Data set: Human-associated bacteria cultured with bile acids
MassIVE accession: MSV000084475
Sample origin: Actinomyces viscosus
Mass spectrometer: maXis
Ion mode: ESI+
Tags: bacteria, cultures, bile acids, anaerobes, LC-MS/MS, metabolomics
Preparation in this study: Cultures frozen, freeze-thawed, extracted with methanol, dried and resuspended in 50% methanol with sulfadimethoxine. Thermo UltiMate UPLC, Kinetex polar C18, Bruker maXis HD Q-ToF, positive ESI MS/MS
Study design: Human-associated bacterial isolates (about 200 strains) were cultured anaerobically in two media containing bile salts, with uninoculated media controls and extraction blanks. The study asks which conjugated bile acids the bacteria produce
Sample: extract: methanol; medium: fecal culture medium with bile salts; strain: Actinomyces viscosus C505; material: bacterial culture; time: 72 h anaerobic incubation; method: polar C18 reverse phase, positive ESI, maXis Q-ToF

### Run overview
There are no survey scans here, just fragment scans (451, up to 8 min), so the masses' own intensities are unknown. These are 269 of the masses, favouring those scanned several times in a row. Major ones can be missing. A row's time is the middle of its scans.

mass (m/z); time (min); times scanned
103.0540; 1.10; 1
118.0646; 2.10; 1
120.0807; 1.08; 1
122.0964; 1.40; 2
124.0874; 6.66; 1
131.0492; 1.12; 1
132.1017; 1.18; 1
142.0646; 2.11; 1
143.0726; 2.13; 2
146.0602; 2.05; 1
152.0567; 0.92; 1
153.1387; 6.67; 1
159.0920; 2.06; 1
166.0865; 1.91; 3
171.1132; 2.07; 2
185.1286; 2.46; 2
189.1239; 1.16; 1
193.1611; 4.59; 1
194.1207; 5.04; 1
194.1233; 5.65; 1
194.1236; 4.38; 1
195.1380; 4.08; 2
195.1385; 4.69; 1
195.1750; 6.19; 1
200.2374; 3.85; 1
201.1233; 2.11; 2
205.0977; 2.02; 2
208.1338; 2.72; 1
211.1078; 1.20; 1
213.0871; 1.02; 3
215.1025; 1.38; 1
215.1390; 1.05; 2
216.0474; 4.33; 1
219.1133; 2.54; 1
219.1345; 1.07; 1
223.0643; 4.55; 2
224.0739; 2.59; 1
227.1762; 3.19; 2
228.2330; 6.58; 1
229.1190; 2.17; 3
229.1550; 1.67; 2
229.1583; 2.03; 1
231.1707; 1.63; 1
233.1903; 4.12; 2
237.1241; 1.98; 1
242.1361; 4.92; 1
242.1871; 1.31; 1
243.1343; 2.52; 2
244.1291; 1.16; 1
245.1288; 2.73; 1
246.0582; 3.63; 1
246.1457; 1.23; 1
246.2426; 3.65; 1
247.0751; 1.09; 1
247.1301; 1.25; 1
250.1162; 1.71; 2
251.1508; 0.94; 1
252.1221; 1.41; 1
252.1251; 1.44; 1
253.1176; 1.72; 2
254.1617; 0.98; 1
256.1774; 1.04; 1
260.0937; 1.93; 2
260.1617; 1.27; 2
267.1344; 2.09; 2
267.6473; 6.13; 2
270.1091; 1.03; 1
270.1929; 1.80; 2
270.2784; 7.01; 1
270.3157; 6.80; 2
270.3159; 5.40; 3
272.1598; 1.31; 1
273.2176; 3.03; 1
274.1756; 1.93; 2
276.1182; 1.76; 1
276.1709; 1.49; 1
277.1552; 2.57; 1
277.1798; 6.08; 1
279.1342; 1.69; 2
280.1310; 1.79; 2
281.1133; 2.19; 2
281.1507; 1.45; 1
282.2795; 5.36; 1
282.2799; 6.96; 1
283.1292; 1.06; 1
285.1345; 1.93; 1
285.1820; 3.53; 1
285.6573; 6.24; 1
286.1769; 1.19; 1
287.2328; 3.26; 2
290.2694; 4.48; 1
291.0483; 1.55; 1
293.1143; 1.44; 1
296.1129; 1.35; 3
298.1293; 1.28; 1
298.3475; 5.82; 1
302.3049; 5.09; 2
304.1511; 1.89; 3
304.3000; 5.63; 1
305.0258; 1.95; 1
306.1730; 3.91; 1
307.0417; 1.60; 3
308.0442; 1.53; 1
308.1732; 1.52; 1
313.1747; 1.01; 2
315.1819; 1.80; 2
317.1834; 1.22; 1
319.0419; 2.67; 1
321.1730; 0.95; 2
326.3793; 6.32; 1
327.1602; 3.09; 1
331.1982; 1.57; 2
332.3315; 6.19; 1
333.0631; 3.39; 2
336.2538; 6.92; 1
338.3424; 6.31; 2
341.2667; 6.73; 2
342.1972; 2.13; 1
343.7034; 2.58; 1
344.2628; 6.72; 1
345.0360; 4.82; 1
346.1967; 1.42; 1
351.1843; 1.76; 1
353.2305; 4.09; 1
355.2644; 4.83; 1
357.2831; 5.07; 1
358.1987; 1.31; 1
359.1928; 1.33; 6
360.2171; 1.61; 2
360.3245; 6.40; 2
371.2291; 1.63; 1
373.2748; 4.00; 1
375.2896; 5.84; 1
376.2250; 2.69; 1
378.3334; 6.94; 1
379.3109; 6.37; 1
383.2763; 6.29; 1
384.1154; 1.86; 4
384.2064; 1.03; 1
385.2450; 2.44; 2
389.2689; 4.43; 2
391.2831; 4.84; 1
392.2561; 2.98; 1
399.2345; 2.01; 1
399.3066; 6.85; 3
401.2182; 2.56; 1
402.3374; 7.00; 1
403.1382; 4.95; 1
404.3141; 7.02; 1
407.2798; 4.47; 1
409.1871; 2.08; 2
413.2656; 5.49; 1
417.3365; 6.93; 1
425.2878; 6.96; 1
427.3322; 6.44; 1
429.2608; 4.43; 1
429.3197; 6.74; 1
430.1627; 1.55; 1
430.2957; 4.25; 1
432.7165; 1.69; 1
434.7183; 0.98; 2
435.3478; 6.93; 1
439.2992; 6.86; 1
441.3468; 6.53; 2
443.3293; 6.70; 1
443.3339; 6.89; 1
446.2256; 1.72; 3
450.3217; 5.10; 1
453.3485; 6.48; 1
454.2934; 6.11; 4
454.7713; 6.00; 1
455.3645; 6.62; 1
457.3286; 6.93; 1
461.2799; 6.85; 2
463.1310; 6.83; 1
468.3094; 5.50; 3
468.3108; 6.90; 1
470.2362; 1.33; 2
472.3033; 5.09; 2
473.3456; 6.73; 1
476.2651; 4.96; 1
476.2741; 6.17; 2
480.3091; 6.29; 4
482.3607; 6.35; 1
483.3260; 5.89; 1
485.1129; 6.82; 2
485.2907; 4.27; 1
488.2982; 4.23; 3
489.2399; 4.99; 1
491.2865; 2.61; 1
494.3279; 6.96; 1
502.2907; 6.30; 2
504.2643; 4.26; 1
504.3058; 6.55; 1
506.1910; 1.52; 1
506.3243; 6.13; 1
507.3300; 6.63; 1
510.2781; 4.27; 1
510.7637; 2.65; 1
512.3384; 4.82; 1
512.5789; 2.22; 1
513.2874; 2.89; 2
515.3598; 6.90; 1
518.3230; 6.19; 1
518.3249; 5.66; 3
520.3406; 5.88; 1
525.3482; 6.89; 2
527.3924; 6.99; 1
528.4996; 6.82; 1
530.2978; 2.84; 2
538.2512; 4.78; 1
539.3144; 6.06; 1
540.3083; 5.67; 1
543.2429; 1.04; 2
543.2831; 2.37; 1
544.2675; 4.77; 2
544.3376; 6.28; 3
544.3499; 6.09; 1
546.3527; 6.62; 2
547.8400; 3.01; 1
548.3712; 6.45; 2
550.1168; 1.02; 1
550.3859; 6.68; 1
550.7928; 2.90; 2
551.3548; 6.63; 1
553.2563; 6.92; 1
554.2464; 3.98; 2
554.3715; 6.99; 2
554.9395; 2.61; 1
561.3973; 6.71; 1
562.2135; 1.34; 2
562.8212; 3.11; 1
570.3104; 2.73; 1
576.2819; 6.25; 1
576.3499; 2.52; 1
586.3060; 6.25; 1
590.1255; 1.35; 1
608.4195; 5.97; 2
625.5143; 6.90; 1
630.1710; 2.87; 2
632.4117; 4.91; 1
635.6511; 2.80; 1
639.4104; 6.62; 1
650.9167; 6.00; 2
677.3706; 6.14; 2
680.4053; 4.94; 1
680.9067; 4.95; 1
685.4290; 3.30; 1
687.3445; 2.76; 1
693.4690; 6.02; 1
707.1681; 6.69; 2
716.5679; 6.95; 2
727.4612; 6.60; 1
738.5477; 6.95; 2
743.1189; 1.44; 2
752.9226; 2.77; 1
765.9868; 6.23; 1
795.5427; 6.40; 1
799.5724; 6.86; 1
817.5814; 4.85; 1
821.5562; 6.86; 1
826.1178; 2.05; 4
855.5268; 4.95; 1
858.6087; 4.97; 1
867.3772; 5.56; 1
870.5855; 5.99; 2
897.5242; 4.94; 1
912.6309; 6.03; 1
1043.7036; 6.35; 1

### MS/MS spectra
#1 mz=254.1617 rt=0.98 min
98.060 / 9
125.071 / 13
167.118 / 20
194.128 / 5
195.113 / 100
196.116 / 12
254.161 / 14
Tentatively Verpacamide A, NC(N)=NCCCC1NC(=O)C2CCCN2C1=O or a related isomer (C11H19N5O2, [M+H]+).
Peaks: 98.060 = C5H8NO+ | 125.071 = C6H9N2O+ | 167.118 = C9H15N2O+ | 194.128 = C10H16N3O+ | 195.113 = C10H15N2O2+ | 254.161 = C11H20N5O2+ (precursor)

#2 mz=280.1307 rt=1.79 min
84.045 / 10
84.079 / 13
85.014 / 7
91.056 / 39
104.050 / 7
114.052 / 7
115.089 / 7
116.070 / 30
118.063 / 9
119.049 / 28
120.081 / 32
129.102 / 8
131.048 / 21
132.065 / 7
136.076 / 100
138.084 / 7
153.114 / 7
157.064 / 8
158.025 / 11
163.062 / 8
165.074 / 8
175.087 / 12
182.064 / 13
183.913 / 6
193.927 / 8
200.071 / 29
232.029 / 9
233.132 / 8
Tentatively asparaginyl-phenylalanine, NC(=O)CC(N)C(=O)NC(Cc1ccccc1)C(=O)O or a related isomer (C13H17N3O4, [M+H]+). A better scan would help confirm this.
Peaks: 84.045 = C4H6NO+ | 104.050 = C7H6N+ | 116.070 = C5H10NO2+ | 119.049 = C8H7O+ | 120.081 = C8H10N+ | 129.102 = C6H13N2O+ | 131.048 = C9H7O+ | 132.065 = C5H10NO3+ | 136.076 = C8H10NO+ | 157.064 = C11H9O+ | 175.087 = C10H11N2O+ | 200.071 = C12H10NO2+
Possible structures for C13H17N3O4 [M+H]+ (probability): asparaginyl-phenylalanine, NC(=O)CC(N)C(=O)NC(Cc1ccccc1)C(=O)O, p=0.22 | NC(=O)C(Cc1ccccc1)NC(=O)C(N)CC(=O)O, p=0.07 | Phe-Asn, NC(=O)CC(NC(=O)C(N)Cc1ccccc1)C(=O)O, p=0.03 | not listed, p=0.68

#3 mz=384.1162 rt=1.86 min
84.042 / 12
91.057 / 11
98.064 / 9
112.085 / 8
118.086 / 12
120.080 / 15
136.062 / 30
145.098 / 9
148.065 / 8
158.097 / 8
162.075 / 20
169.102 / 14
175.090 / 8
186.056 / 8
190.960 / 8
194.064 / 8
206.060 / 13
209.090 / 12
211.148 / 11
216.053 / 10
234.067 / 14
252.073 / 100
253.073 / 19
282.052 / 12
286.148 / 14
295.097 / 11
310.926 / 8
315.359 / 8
[M+H]+ of C14H17N5O8, probably S-N6-succinyladenosine, O=C(O)CC(Nc1ncnc2c1ncn2C1OC(CO)C(O)C1O)C(=O)O.
Peaks: 118.086 = C5H12NO2+ | 120.080 = C8H10N+ | 136.062 = C5H6N5+ protonated adenine | 145.098 = C6H13N2O2+ | 158.097 = C11H12N+ | 186.056 = C11H8NO2+ | 216.053 = C11H8N2O3+• | 252.073 = C9H10N5O4+ | 253.073 = C13H9N4O2+
Possible structures for C14H17N5O8 [M+H]+ (probability): S-N6-succinyladenosine, O=C(O)CC(Nc1ncnc2c1ncn2C1OC(CO)C(O)C1O)C(=O)O, p=0.87 | not listed, p=0.13

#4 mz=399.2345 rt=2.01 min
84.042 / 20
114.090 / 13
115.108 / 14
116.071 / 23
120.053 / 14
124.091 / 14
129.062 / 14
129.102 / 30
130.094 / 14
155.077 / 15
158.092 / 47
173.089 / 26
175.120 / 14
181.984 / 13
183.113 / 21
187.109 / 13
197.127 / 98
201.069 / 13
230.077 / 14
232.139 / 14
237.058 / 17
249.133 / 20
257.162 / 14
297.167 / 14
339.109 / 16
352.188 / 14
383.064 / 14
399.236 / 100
[M+H]+ of C17H30N6O5; probably Pyroglutamylisoleucylarginine, CCC(C)C(NC(=O)C1CCC(=O)N1)C(=O)NC(CCCN=C(N)N)C(=O)O or a near isomer. A better scan would help confirm this.
Peaks: 116.071 = C5H10NO2+ | 129.102 = C6H13N2O+ | 158.092 = C6H12N3O2+ | 183.113 = C9H15N2O2+ | 187.109 = C11H13N3+• | 197.127 = C10H17N2O2+ | 230.077 = C8H12N3O5+ | 232.139 = C8H18N5O3+ | 249.133 = C12H17N4O2+ | 297.167 = C12H21N6O3+ | 399.236 = C17H31N6O5+ (precursor)
Possible structures for C17H30N6O5 [M+H]+ (probability): CC(C)CC(NC(=O)C1CCC(=O)N1)C(=O)NC(CCCN=C(N)N)C(=O)O, p=0.07 | Pyroglutamylisoleucylarginine, CCC(C)C(NC(=O)C1CCC(=O)N1)C(=O)NC(CCCN=C(N)N)C(=O)O, p=0.07 | not listed, p=0.86

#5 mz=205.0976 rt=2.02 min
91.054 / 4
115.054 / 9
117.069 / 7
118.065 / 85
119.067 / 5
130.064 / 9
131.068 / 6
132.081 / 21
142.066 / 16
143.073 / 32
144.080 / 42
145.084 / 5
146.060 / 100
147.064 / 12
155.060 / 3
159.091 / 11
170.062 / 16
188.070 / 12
C11H12N2O2, seen as [M+H]+. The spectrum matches Tryptophan, c12ccccc1[nH]cc2CC(N)C(=O)O (MSI level 2).
Peaks: 91.054 = C7H7+ | 115.054 = C9H7+ | 117.069 = C9H9+ | 118.065 = C8H8N+ | 130.064 = C9H8N+ indolylmethyl (quinolinium) | 132.081 = C9H10N+ | 142.066 = C10H8N+ | 143.073 = C10H9N+• | 144.080 = C10H10N+ | 146.060 = C9H8NO+ | 159.091 = C10H11N2+ tryptophan immonium | 188.070 = C11H10NO2+

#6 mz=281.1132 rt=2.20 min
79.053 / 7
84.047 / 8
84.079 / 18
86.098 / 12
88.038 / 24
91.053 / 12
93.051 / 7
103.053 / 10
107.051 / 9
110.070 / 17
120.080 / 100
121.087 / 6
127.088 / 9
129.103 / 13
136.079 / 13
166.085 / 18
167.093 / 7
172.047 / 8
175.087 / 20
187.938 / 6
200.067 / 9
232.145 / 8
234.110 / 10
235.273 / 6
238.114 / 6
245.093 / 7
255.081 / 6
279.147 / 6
Tentatively Asp-Phe, NC(CC(=O)O)C(=O)NC(Cc1ccccc1)C(=O)O or a related isomer (C13H16N2O5, [M+H]+).
Peaks: 79.053 = C6H7+ | 88.038 = C3H6NO2+ | 91.053 = C7H7+ | 120.080 = C8H10N+ | 129.103 = C6H13N2O+ | 175.087 = C10H11N2O+ | 245.093 = C13H13N2O3+

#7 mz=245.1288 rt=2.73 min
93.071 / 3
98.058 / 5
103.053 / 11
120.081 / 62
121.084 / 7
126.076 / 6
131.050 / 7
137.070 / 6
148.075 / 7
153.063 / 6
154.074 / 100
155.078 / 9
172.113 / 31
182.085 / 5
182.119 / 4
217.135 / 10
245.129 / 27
Tentatively cyclo(L-Phe-D-Pro), O=C1NC(Cc2ccccc2)C(=O)N2CCCC12 or a related isomer (C14H16N2O2, [M+H]+). A better scan would help confirm this.
Peaks: 120.081 = C8H10N+ | 137.070 = C7H9N2O+ | 148.075 = C9H10NO+ | 154.074 = C7H10N2O2+• | 172.113 = C12H14N+ | 245.129 = C14H17N2O2+ (precursor)

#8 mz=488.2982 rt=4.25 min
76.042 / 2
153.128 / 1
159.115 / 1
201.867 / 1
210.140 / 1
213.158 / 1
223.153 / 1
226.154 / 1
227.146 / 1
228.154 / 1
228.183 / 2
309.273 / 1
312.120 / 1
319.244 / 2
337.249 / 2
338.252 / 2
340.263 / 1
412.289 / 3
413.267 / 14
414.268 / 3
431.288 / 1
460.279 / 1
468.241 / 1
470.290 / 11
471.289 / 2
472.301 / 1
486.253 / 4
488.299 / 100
[M+Na]+ of C26H43NO6; probably glycocholic acid, CC(CCC(=O)NCC(=O)O)C1CCC2C3C(O)CC4CC(O)CCC4(C)C3CC(O)C12C or a near isomer.
Peaks: 153.128 = C10H17O+ | 223.153 = C10H23O5+ | 337.249 = C22H34NaO+ | 338.252 = C16H36NO6+ | 340.263 = C23H34NO+ | 413.267 = C24H38NaO4+ | 470.290 = C26H41NNaO5+ | 488.299 = C26H43NNaO6+ (precursor)
Possible structures for C26H43NO6 [M+Na]+ (probability): glycocholic acid, CC(CCC(=O)NCC(=O)O)C1CCC2C3C(O)CC4CC(O)CCC4(C)C3CC(O)C12C, p=0.10 | CC(CCC(=O)NCC(=O)O)C1CCC2C3CC(O)C4CC(O)CCC4(C)C3CC(O)C12C, p=0.04 | glycohyocholic acid, CC(CCC(=O)NCC(=O)O)C1CCC2C3C(O)C(O)C4CC(O)CCC4(C)C3CCC12C, p=0.03 | not listed, p=0.83

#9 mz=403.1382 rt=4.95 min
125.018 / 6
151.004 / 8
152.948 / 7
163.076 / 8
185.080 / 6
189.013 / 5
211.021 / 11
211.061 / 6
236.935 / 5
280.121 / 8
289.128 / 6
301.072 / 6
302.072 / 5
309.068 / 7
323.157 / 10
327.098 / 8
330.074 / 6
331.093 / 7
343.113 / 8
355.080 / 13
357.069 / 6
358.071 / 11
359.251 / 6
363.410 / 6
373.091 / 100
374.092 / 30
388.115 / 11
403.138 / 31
Tentatively Nobiletin, COc1ccc(-c2cc(=O)c3c(OC)c(OC)c(OC)c(OC)c3o2)cc1OC or a related isomer (C21H22O8, [M+H]+).
Peaks: 163.076 = C10H11O2+ | 185.080 = C9H13O4+ | 211.061 = C10H11O5+ | 301.072 = C16H13O6+ | 355.080 = C19H15O7+ | 373.091 = C19H17O8+ | 388.115 = C20H20O8+• | 403.138 = C21H23O8+ (precursor)
Possible structures for C21H22O8 [M+H]+ (probability): Nobiletin, COc1ccc(-c2cc(=O)c3c(OC)c(OC)c(OC)c(OC)c3o2)cc1OC, p=0.26 | Hexamethylquercetagetin, COc1ccc(-c2oc3cc(OC)c(OC)c(OC)c3c(=O)c2OC)cc1OC, p=0.07 | COc1ccc(OC)c(-c2cc(=O)c3c(OC)c(OC)c(OC)c(OC)c3o2)c1, p=0.04 | not listed, p=0.63

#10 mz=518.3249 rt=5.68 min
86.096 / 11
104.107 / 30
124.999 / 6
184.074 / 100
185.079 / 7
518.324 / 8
lysophosphatidylcholine; LPC 18:3; C26H48NO7P; [M+H]+. The chain is known only by its carbons and double bonds.
Peaks: 86.096 = C5H12N+ | 104.107 = C5H14NO+ | 124.999 = C2H6O4P+ | 184.074 = C5H15NO4P+ | 518.324 = C26H49NO7P+ (precursor)

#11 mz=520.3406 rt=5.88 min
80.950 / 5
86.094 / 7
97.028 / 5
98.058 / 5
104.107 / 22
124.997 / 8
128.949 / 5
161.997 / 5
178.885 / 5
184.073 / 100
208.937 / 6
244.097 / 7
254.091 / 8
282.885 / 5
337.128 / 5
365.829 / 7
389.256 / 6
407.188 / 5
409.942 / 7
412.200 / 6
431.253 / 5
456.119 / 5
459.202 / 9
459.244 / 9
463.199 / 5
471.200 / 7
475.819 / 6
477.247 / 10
Lipid: LPC 18:2 (C26H50NO7P, [M+H]+).
Peaks: 97.028 = C5H5O2+ | 104.107 = C5H14NO+ | 184.073 = C5H15NO4P+ | 244.097 = C14H14NO3+ | 431.253 = C22H40O6P+

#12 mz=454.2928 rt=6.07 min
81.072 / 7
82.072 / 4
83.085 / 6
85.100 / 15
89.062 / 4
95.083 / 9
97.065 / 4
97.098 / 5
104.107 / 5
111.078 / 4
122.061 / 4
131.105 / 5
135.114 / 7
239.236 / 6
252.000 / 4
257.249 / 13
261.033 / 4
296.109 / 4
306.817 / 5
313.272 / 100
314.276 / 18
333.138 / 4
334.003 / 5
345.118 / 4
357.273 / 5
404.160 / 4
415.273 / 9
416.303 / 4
Fragments are those of a lysophosphatidylethanolamine. Mass fits LPE 16:0, C21H44NO7P, as [M+H]+.
Peaks: 83.085 = C6H11+ | 85.100 = C6H13+ | 239.236 = C16H31O+ | 257.249 = C16H33O2+ | 313.272 = C19H37O3+

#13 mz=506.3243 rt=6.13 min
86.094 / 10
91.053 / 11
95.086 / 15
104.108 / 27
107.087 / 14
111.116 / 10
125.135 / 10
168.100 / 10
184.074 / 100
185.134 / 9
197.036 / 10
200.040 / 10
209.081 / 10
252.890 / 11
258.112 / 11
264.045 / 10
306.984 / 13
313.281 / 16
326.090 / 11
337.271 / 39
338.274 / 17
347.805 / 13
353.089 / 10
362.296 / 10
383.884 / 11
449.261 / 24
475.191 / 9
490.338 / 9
Level 3: LPC 17:2 | C25H48NO7P | [M+H]+.
Peaks: 95.086 = C7H11+ | 104.108 = C5H14NO+ | 111.116 = C8H15+ | 184.074 = C5H15NO4P+ | 185.134 = C14H17+ | 197.036 = C9H10O3P+ | 209.081 = C11H13O4+ | 258.112 = C15H16NO3+

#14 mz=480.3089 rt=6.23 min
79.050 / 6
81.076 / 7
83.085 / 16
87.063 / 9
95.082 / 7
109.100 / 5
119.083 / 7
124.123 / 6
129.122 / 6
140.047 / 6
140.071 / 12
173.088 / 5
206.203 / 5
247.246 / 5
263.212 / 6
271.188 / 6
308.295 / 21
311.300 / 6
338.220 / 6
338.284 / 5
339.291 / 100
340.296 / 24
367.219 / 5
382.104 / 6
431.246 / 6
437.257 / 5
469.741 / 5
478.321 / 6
Level 3: LPE 18:1 | C23H46NO7P | [M+H]+.
Peaks: 83.085 = C6H11+ | 109.100 = C8H13+ | 140.047 = C3H11NO3P+ | 140.071 = C7H10NO2+ | 308.295 = C20H38NO+ | 339.291 = C21H39O3+

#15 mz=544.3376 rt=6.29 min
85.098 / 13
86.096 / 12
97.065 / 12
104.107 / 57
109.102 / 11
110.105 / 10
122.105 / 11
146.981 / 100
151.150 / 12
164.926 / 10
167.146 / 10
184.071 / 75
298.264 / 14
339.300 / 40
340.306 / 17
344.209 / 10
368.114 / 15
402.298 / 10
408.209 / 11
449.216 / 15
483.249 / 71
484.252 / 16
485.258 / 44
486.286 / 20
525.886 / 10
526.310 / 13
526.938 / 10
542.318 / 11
Likely the lipid LPC 18:1 (C26H52NO7P, [M+Na]+).
Peaks: 86.096 = C5H12N+ | 97.065 = C6H9O+ | 104.107 = C5H14NO+ | 109.102 = C8H13+ | 146.981 = C2H5NaO4P+

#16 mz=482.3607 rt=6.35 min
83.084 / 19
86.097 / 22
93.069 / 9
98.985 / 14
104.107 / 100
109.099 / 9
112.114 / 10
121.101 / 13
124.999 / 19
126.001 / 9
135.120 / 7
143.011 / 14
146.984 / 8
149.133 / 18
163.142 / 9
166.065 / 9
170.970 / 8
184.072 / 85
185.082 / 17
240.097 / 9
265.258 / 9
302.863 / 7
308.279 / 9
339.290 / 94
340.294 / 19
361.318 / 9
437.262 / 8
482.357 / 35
Likely the lipid LPC O-16:0 (C24H52NO6P, [M+H]+). A better scan would help confirm this.
Peaks: 86.097 = C5H12N+ | 98.985 = H4O4P+ | 104.107 = C5H14NO+ | 121.101 = C9H13+ | 124.999 = C2H6O4P+ | 143.011 = C2H8O5P+ | 146.984 = C4H4O4P+ | 184.072 = C5H15NO4P+ | 339.290 = C21H39O3+ | 482.357 = C24H53NO6P+ (precursor)

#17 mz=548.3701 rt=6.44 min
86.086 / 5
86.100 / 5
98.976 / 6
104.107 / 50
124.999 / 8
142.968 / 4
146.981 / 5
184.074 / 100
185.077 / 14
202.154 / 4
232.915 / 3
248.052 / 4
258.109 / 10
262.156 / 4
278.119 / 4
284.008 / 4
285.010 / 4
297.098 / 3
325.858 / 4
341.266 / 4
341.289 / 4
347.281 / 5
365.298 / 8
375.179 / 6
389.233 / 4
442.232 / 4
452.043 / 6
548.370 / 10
Likely the lipid LPC 20:2 (C28H54NO7P, [M+H]+).
Peaks: 104.107 = C5H14NO+ | 124.999 = C2H6O4P+ | 184.074 = C5H15NO4P+ | 258.109 = C8H21NO6P+ | 262.156 = C12H25NO3P+ | 548.370 = C28H55NO7P+ (precursor)

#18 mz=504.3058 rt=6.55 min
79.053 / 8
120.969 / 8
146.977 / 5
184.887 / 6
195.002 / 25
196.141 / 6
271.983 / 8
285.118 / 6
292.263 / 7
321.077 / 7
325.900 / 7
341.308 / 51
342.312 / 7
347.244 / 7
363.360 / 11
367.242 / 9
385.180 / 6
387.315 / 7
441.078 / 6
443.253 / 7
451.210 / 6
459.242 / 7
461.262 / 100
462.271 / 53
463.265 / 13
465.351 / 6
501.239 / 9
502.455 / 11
A weak lead: LPE 18:0, C23H48NO7P, [M+Na]+.
Peaks: 120.969 = C2H2O4P+ | 195.002 = C3H9NaO6P+ | 292.263 = C19H34NO+ | 443.253 = C21H41NaO6P+ | 461.262 = C21H43NaO7P+

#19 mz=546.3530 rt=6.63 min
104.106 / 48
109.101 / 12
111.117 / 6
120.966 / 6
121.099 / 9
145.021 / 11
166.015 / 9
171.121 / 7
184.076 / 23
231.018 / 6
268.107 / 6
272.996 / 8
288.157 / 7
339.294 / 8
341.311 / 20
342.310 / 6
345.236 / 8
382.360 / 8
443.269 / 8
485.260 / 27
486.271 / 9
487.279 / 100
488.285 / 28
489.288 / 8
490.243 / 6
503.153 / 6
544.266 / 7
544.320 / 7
A weak lead: LPC 18:0, C26H54NO7P, [M+Na]+.
Peaks: 104.106 = C5H14NO+ | 109.101 = C8H13+ | 111.117 = C8H15+ | 184.076 = C12H10NO+ | 487.279 = C23H45NaO7P+

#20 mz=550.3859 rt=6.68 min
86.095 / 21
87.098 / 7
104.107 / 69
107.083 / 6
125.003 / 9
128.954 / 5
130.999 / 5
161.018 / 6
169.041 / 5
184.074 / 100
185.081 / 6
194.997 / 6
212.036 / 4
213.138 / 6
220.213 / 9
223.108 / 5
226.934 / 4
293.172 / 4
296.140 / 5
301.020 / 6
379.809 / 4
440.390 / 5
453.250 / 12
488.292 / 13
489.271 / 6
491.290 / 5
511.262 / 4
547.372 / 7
lysophosphatidylcholine; LPC 20:1; C28H56NO7P; [M+H]+.
Peaks: 104.107 = C5H14NO+ | 184.074 = C5H15NO4P+ | 185.081 = C9H13O4+ | 223.108 = C9H20O4P+ | 296.140 = C15H23NO3P+

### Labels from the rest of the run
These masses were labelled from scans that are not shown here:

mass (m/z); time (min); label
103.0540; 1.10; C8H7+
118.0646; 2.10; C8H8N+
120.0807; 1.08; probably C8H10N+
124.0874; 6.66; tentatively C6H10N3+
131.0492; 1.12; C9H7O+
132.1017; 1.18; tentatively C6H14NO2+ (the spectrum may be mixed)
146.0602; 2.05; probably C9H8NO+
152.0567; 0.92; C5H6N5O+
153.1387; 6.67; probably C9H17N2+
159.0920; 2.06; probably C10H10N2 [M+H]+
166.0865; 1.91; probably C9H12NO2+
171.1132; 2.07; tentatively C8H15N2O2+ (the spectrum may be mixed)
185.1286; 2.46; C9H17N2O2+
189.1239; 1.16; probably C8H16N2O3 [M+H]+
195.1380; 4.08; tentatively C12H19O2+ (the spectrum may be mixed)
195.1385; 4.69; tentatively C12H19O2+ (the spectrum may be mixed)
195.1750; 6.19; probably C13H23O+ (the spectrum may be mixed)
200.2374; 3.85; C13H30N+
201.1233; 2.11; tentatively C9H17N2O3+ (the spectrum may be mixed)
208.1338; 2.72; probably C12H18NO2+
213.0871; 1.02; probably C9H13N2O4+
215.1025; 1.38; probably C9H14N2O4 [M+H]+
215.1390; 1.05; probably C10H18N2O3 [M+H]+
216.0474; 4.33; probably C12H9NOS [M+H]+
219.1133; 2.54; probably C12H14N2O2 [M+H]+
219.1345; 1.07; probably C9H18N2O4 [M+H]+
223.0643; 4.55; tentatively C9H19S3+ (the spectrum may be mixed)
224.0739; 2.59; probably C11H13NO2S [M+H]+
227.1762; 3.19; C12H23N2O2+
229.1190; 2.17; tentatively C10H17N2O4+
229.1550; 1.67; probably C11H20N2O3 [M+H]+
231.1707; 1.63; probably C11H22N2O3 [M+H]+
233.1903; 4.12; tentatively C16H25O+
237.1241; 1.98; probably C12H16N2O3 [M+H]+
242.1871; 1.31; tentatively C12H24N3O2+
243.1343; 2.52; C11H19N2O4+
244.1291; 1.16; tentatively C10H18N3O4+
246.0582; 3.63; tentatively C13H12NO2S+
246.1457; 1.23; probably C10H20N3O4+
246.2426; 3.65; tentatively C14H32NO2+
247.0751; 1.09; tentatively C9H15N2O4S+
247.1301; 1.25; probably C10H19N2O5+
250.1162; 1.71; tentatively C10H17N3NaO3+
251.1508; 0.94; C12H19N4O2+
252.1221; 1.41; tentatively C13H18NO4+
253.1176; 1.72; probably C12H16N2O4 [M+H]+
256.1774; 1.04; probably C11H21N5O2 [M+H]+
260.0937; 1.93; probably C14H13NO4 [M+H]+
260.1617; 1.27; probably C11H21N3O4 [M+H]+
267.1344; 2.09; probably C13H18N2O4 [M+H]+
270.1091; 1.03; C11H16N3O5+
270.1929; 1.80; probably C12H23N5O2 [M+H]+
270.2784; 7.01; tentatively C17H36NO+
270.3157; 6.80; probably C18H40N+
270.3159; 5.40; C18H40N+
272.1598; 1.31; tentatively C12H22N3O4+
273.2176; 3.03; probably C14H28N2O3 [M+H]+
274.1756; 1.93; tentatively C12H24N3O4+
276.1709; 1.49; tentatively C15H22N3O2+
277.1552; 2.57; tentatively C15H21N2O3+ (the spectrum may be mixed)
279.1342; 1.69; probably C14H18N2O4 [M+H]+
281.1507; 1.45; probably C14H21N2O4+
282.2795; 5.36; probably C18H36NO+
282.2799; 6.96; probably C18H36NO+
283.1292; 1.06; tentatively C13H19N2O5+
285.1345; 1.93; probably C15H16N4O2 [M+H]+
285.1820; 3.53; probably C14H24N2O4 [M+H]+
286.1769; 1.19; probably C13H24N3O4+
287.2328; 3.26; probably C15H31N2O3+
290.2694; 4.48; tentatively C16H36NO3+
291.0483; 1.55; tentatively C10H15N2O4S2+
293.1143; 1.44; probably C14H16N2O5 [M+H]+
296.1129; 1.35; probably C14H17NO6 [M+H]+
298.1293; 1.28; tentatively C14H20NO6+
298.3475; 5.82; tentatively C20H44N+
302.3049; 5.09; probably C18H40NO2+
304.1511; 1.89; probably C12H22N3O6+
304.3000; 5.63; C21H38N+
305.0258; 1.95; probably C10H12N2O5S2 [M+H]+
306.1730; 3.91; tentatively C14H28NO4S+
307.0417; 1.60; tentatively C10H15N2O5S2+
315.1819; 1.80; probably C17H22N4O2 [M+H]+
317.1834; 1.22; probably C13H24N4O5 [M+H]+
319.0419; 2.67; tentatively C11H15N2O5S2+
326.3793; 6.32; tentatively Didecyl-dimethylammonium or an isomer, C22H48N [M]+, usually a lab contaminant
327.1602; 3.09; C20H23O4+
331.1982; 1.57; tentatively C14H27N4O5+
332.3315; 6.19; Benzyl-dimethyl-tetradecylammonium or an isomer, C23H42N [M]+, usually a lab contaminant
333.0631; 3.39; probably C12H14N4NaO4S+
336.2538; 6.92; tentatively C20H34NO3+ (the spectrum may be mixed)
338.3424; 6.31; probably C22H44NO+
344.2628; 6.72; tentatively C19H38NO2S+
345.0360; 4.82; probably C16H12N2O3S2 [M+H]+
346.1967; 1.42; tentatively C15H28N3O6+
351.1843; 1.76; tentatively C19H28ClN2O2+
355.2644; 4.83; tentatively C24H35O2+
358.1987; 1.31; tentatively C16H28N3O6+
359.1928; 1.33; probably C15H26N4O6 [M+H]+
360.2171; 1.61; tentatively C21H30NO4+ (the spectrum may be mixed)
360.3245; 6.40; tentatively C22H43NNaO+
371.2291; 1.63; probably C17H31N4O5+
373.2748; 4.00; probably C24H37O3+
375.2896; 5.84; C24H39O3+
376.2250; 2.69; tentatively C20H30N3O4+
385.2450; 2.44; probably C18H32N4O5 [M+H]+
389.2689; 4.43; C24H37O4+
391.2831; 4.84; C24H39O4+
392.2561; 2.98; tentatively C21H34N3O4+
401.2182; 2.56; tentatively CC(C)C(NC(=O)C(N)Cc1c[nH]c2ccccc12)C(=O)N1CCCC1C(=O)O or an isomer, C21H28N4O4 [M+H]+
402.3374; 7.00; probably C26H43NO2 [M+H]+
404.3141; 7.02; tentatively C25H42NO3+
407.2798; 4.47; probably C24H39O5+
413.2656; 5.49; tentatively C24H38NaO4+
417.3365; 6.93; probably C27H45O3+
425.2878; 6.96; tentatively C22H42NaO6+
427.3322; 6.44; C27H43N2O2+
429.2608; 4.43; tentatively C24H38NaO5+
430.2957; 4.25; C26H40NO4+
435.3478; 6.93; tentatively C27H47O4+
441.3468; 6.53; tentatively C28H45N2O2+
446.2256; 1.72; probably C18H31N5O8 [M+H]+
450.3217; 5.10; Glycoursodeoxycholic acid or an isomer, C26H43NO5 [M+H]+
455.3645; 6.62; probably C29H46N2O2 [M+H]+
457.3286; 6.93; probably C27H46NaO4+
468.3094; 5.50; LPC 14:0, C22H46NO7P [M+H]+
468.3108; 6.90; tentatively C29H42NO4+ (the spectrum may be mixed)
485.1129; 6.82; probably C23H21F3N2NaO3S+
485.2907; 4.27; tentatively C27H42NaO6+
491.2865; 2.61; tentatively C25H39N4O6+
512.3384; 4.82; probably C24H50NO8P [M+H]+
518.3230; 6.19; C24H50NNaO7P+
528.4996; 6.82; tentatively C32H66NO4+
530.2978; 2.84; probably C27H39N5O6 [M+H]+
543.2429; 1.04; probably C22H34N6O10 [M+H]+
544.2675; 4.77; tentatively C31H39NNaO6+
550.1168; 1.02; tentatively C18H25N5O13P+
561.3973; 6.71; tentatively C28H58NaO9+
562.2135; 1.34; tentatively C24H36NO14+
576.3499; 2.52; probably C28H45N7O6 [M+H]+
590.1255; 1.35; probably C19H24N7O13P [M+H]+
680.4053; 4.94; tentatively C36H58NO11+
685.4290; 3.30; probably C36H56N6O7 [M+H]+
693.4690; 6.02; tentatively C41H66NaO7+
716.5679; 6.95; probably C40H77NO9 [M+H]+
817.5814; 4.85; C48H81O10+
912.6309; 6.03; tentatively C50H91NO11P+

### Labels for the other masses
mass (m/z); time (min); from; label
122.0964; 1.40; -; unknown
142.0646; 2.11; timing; probably [M+H-NH3]+ of the molecule that gives 159.0920 (C10H10N2)
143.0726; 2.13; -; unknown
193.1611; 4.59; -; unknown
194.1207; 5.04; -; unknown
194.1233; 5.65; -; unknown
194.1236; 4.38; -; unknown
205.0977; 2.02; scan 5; putatively Tryptophan, C11H12N2O2 [M+H]+
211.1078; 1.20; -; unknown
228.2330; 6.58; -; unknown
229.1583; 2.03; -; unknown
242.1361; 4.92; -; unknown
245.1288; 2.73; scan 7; tentatively cyclo(L-Phe-D-Pro) or an isomer, C14H16N2O2 [M+H]+
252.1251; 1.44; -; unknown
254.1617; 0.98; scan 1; tentatively Verpacamide A or an isomer, C11H19N5O2 [M+H]+
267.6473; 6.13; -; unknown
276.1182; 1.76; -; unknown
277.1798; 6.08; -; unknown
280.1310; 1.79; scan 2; tentatively asparaginyl-phenylalanine or an isomer, C13H17N3O4 [M+H]+
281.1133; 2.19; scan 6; tentatively Asp-Phe or an isomer, C13H16N2O5 [M+H]+
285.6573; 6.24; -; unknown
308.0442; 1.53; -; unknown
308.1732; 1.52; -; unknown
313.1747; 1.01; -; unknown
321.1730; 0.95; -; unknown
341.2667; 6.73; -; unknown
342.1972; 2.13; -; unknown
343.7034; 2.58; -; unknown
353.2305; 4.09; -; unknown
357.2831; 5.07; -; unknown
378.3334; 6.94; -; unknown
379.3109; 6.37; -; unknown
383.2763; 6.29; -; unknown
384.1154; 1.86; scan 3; likely S-N6-succinyladenosine, C14H17N5O8 [M+H]+
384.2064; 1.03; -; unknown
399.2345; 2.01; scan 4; likely Pyroglutamylisoleucylarginine or an isomer, C17H30N6O5 [M+H]+
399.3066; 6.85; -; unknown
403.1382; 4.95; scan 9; tentatively Nobiletin or an isomer, C21H22O8 [M+H]+
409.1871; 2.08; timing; probably [2M+H]+ of the molecule that gives 205.0977 (putatively Tryptophan)
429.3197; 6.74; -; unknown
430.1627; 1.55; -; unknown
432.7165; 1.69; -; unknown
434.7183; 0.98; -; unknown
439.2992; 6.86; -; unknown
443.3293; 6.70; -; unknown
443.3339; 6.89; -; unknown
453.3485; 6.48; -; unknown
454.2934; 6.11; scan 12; LPE 16:0, C21H44NO7P [M+H]+
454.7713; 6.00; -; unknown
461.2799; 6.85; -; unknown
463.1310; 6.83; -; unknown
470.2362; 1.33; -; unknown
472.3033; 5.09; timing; probably [M+Na]+ of the molecule that gives 450.3217 (Glycoursodeoxycholic acid or an isomer)
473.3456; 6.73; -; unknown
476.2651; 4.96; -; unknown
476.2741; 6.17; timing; probably [M+Na]+ of the molecule that gives 454.2934 (LPE 16:0)
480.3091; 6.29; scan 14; LPE 18:1, C23H46NO7P [M+H]+
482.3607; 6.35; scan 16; likely LPC O-16:0, C24H52NO6P [M+H]+
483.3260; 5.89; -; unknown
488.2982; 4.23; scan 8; likely glycocholic acid or an isomer, C26H43NO6 [M+Na]+
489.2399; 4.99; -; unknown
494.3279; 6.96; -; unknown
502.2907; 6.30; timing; probably [M+Na]+ of the molecule that gives 480.3091 (LPE 18:1)
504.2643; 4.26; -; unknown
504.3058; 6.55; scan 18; tentatively LPE 18:0, C23H48NO7P [M+Na]+
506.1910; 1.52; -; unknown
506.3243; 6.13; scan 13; LPC 17:2, C25H48NO7P [M+H]+
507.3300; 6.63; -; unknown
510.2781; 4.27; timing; probably [M+2Na-H]+ of the molecule that gives 488.2982 (likely glycocholic acid or an isomer)
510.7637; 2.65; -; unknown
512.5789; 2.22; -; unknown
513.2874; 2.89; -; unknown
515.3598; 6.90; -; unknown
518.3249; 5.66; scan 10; LPC 18:3, C26H48NO7P [M+H]+
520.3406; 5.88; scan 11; LPC 18:2, C26H50NO7P [M+H]+
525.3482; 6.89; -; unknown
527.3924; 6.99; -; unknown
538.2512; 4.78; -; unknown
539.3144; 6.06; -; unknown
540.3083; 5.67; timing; probably [M+Na]+ of the molecule that gives 518.3249 (LPC 18:3)
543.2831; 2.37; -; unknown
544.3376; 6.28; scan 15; likely LPC 18:1, C26H52NO7P [M+Na]+
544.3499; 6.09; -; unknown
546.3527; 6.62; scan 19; tentatively LPC 18:0, C26H54NO7P [M+Na]+
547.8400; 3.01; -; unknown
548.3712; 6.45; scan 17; likely LPC 20:2, C28H54NO7P [M+H]+
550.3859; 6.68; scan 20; LPC 20:1, C28H56NO7P [M+H]+
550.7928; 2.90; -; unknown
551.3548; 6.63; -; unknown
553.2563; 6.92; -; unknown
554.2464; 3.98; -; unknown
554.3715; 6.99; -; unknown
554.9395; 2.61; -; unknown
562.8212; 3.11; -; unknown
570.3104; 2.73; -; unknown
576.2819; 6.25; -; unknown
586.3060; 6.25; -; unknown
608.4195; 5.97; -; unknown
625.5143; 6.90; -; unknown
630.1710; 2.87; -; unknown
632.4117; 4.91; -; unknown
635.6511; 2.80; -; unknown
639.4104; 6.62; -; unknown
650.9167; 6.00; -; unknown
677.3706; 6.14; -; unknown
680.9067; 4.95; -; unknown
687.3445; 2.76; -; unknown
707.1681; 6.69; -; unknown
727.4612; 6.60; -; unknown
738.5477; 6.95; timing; probably [M+Na]+ of the molecule that gives 716.5679 (C40H77NO9)
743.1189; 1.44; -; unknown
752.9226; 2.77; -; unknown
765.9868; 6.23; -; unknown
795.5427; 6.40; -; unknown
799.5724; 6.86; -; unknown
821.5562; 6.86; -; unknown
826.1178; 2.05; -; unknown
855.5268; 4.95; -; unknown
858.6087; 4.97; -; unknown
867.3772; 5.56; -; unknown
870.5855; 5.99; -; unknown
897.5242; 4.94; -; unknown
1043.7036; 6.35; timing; probably [2M+H]+ of the molecule that gives 544.3376 (likely LPC 18:1)

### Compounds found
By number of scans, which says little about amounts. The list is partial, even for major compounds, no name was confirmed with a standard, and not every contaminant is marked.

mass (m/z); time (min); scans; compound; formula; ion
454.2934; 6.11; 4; LPE 16:0; C21H44NO7P; [M+H]+
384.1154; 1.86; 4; likely S-N6-succinyladenosine; C14H17N5O8; [M+H]+
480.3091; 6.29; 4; LPE 18:1; C23H46NO7P; [M+H]+
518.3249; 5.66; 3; LPC 18:3; C26H48NO7P; [M+H]+
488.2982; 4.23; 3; likely glycocholic acid or an isomer; C26H43NO6; [M+Na]+
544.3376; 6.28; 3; likely LPC 18:1; C26H52NO7P; [M+Na]+
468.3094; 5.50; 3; LPC 14:0; C22H46NO7P; [M+H]+
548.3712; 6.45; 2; likely LPC 20:2; C28H54NO7P; [M+H]+
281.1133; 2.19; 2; tentatively Asp-Phe or an isomer; C13H16N2O5; [M+H]+
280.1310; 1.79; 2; tentatively asparaginyl-phenylalanine or an isomer; C13H17N3O4; [M+H]+
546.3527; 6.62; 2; tentatively LPC 18:0; C26H54NO7P; [M+Na]+
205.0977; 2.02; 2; putatively Tryptophan; C11H12N2O2; [M+H]+
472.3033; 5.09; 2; Glycoursodeoxycholic acid or an isomer; C26H43NO5; probably [M+Na]+
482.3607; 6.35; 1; likely LPC O-16:0; C24H52NO6P; [M+H]+
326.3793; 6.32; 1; tentatively Didecyl-dimethylammonium or an isomer, usually a lab contaminant; C22H48N; [M]+
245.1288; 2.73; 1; tentatively cyclo(L-Phe-D-Pro) or an isomer; C14H16N2O2; [M+H]+
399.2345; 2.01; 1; likely Pyroglutamylisoleucylarginine or an isomer; C17H30N6O5; [M+H]+
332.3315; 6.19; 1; Benzyl-dimethyl-tetradecylammonium or an isomer, usually a lab contaminant; C23H42N; [M]+
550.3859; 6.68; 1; LPC 20:1; C28H56NO7P; [M+H]+
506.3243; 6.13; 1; LPC 17:2; C25H48NO7P; [M+H]+
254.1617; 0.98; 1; tentatively Verpacamide A or an isomer; C11H19N5O2; [M+H]+
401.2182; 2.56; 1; tentatively CC(C)C(NC(=O)C(N)Cc1c[nH]c2ccccc12)C(=O)N1CCCC1C(=O)O or an isomer; C21H28N4O4; [M+H]+
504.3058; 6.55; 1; tentatively LPE 18:0; C23H48NO7P; [M+Na]+
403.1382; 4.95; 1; tentatively Nobiletin or an isomer; C21H22O8; [M+H]+
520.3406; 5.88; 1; LPC 18:2; C26H50NO7P; [M+H]+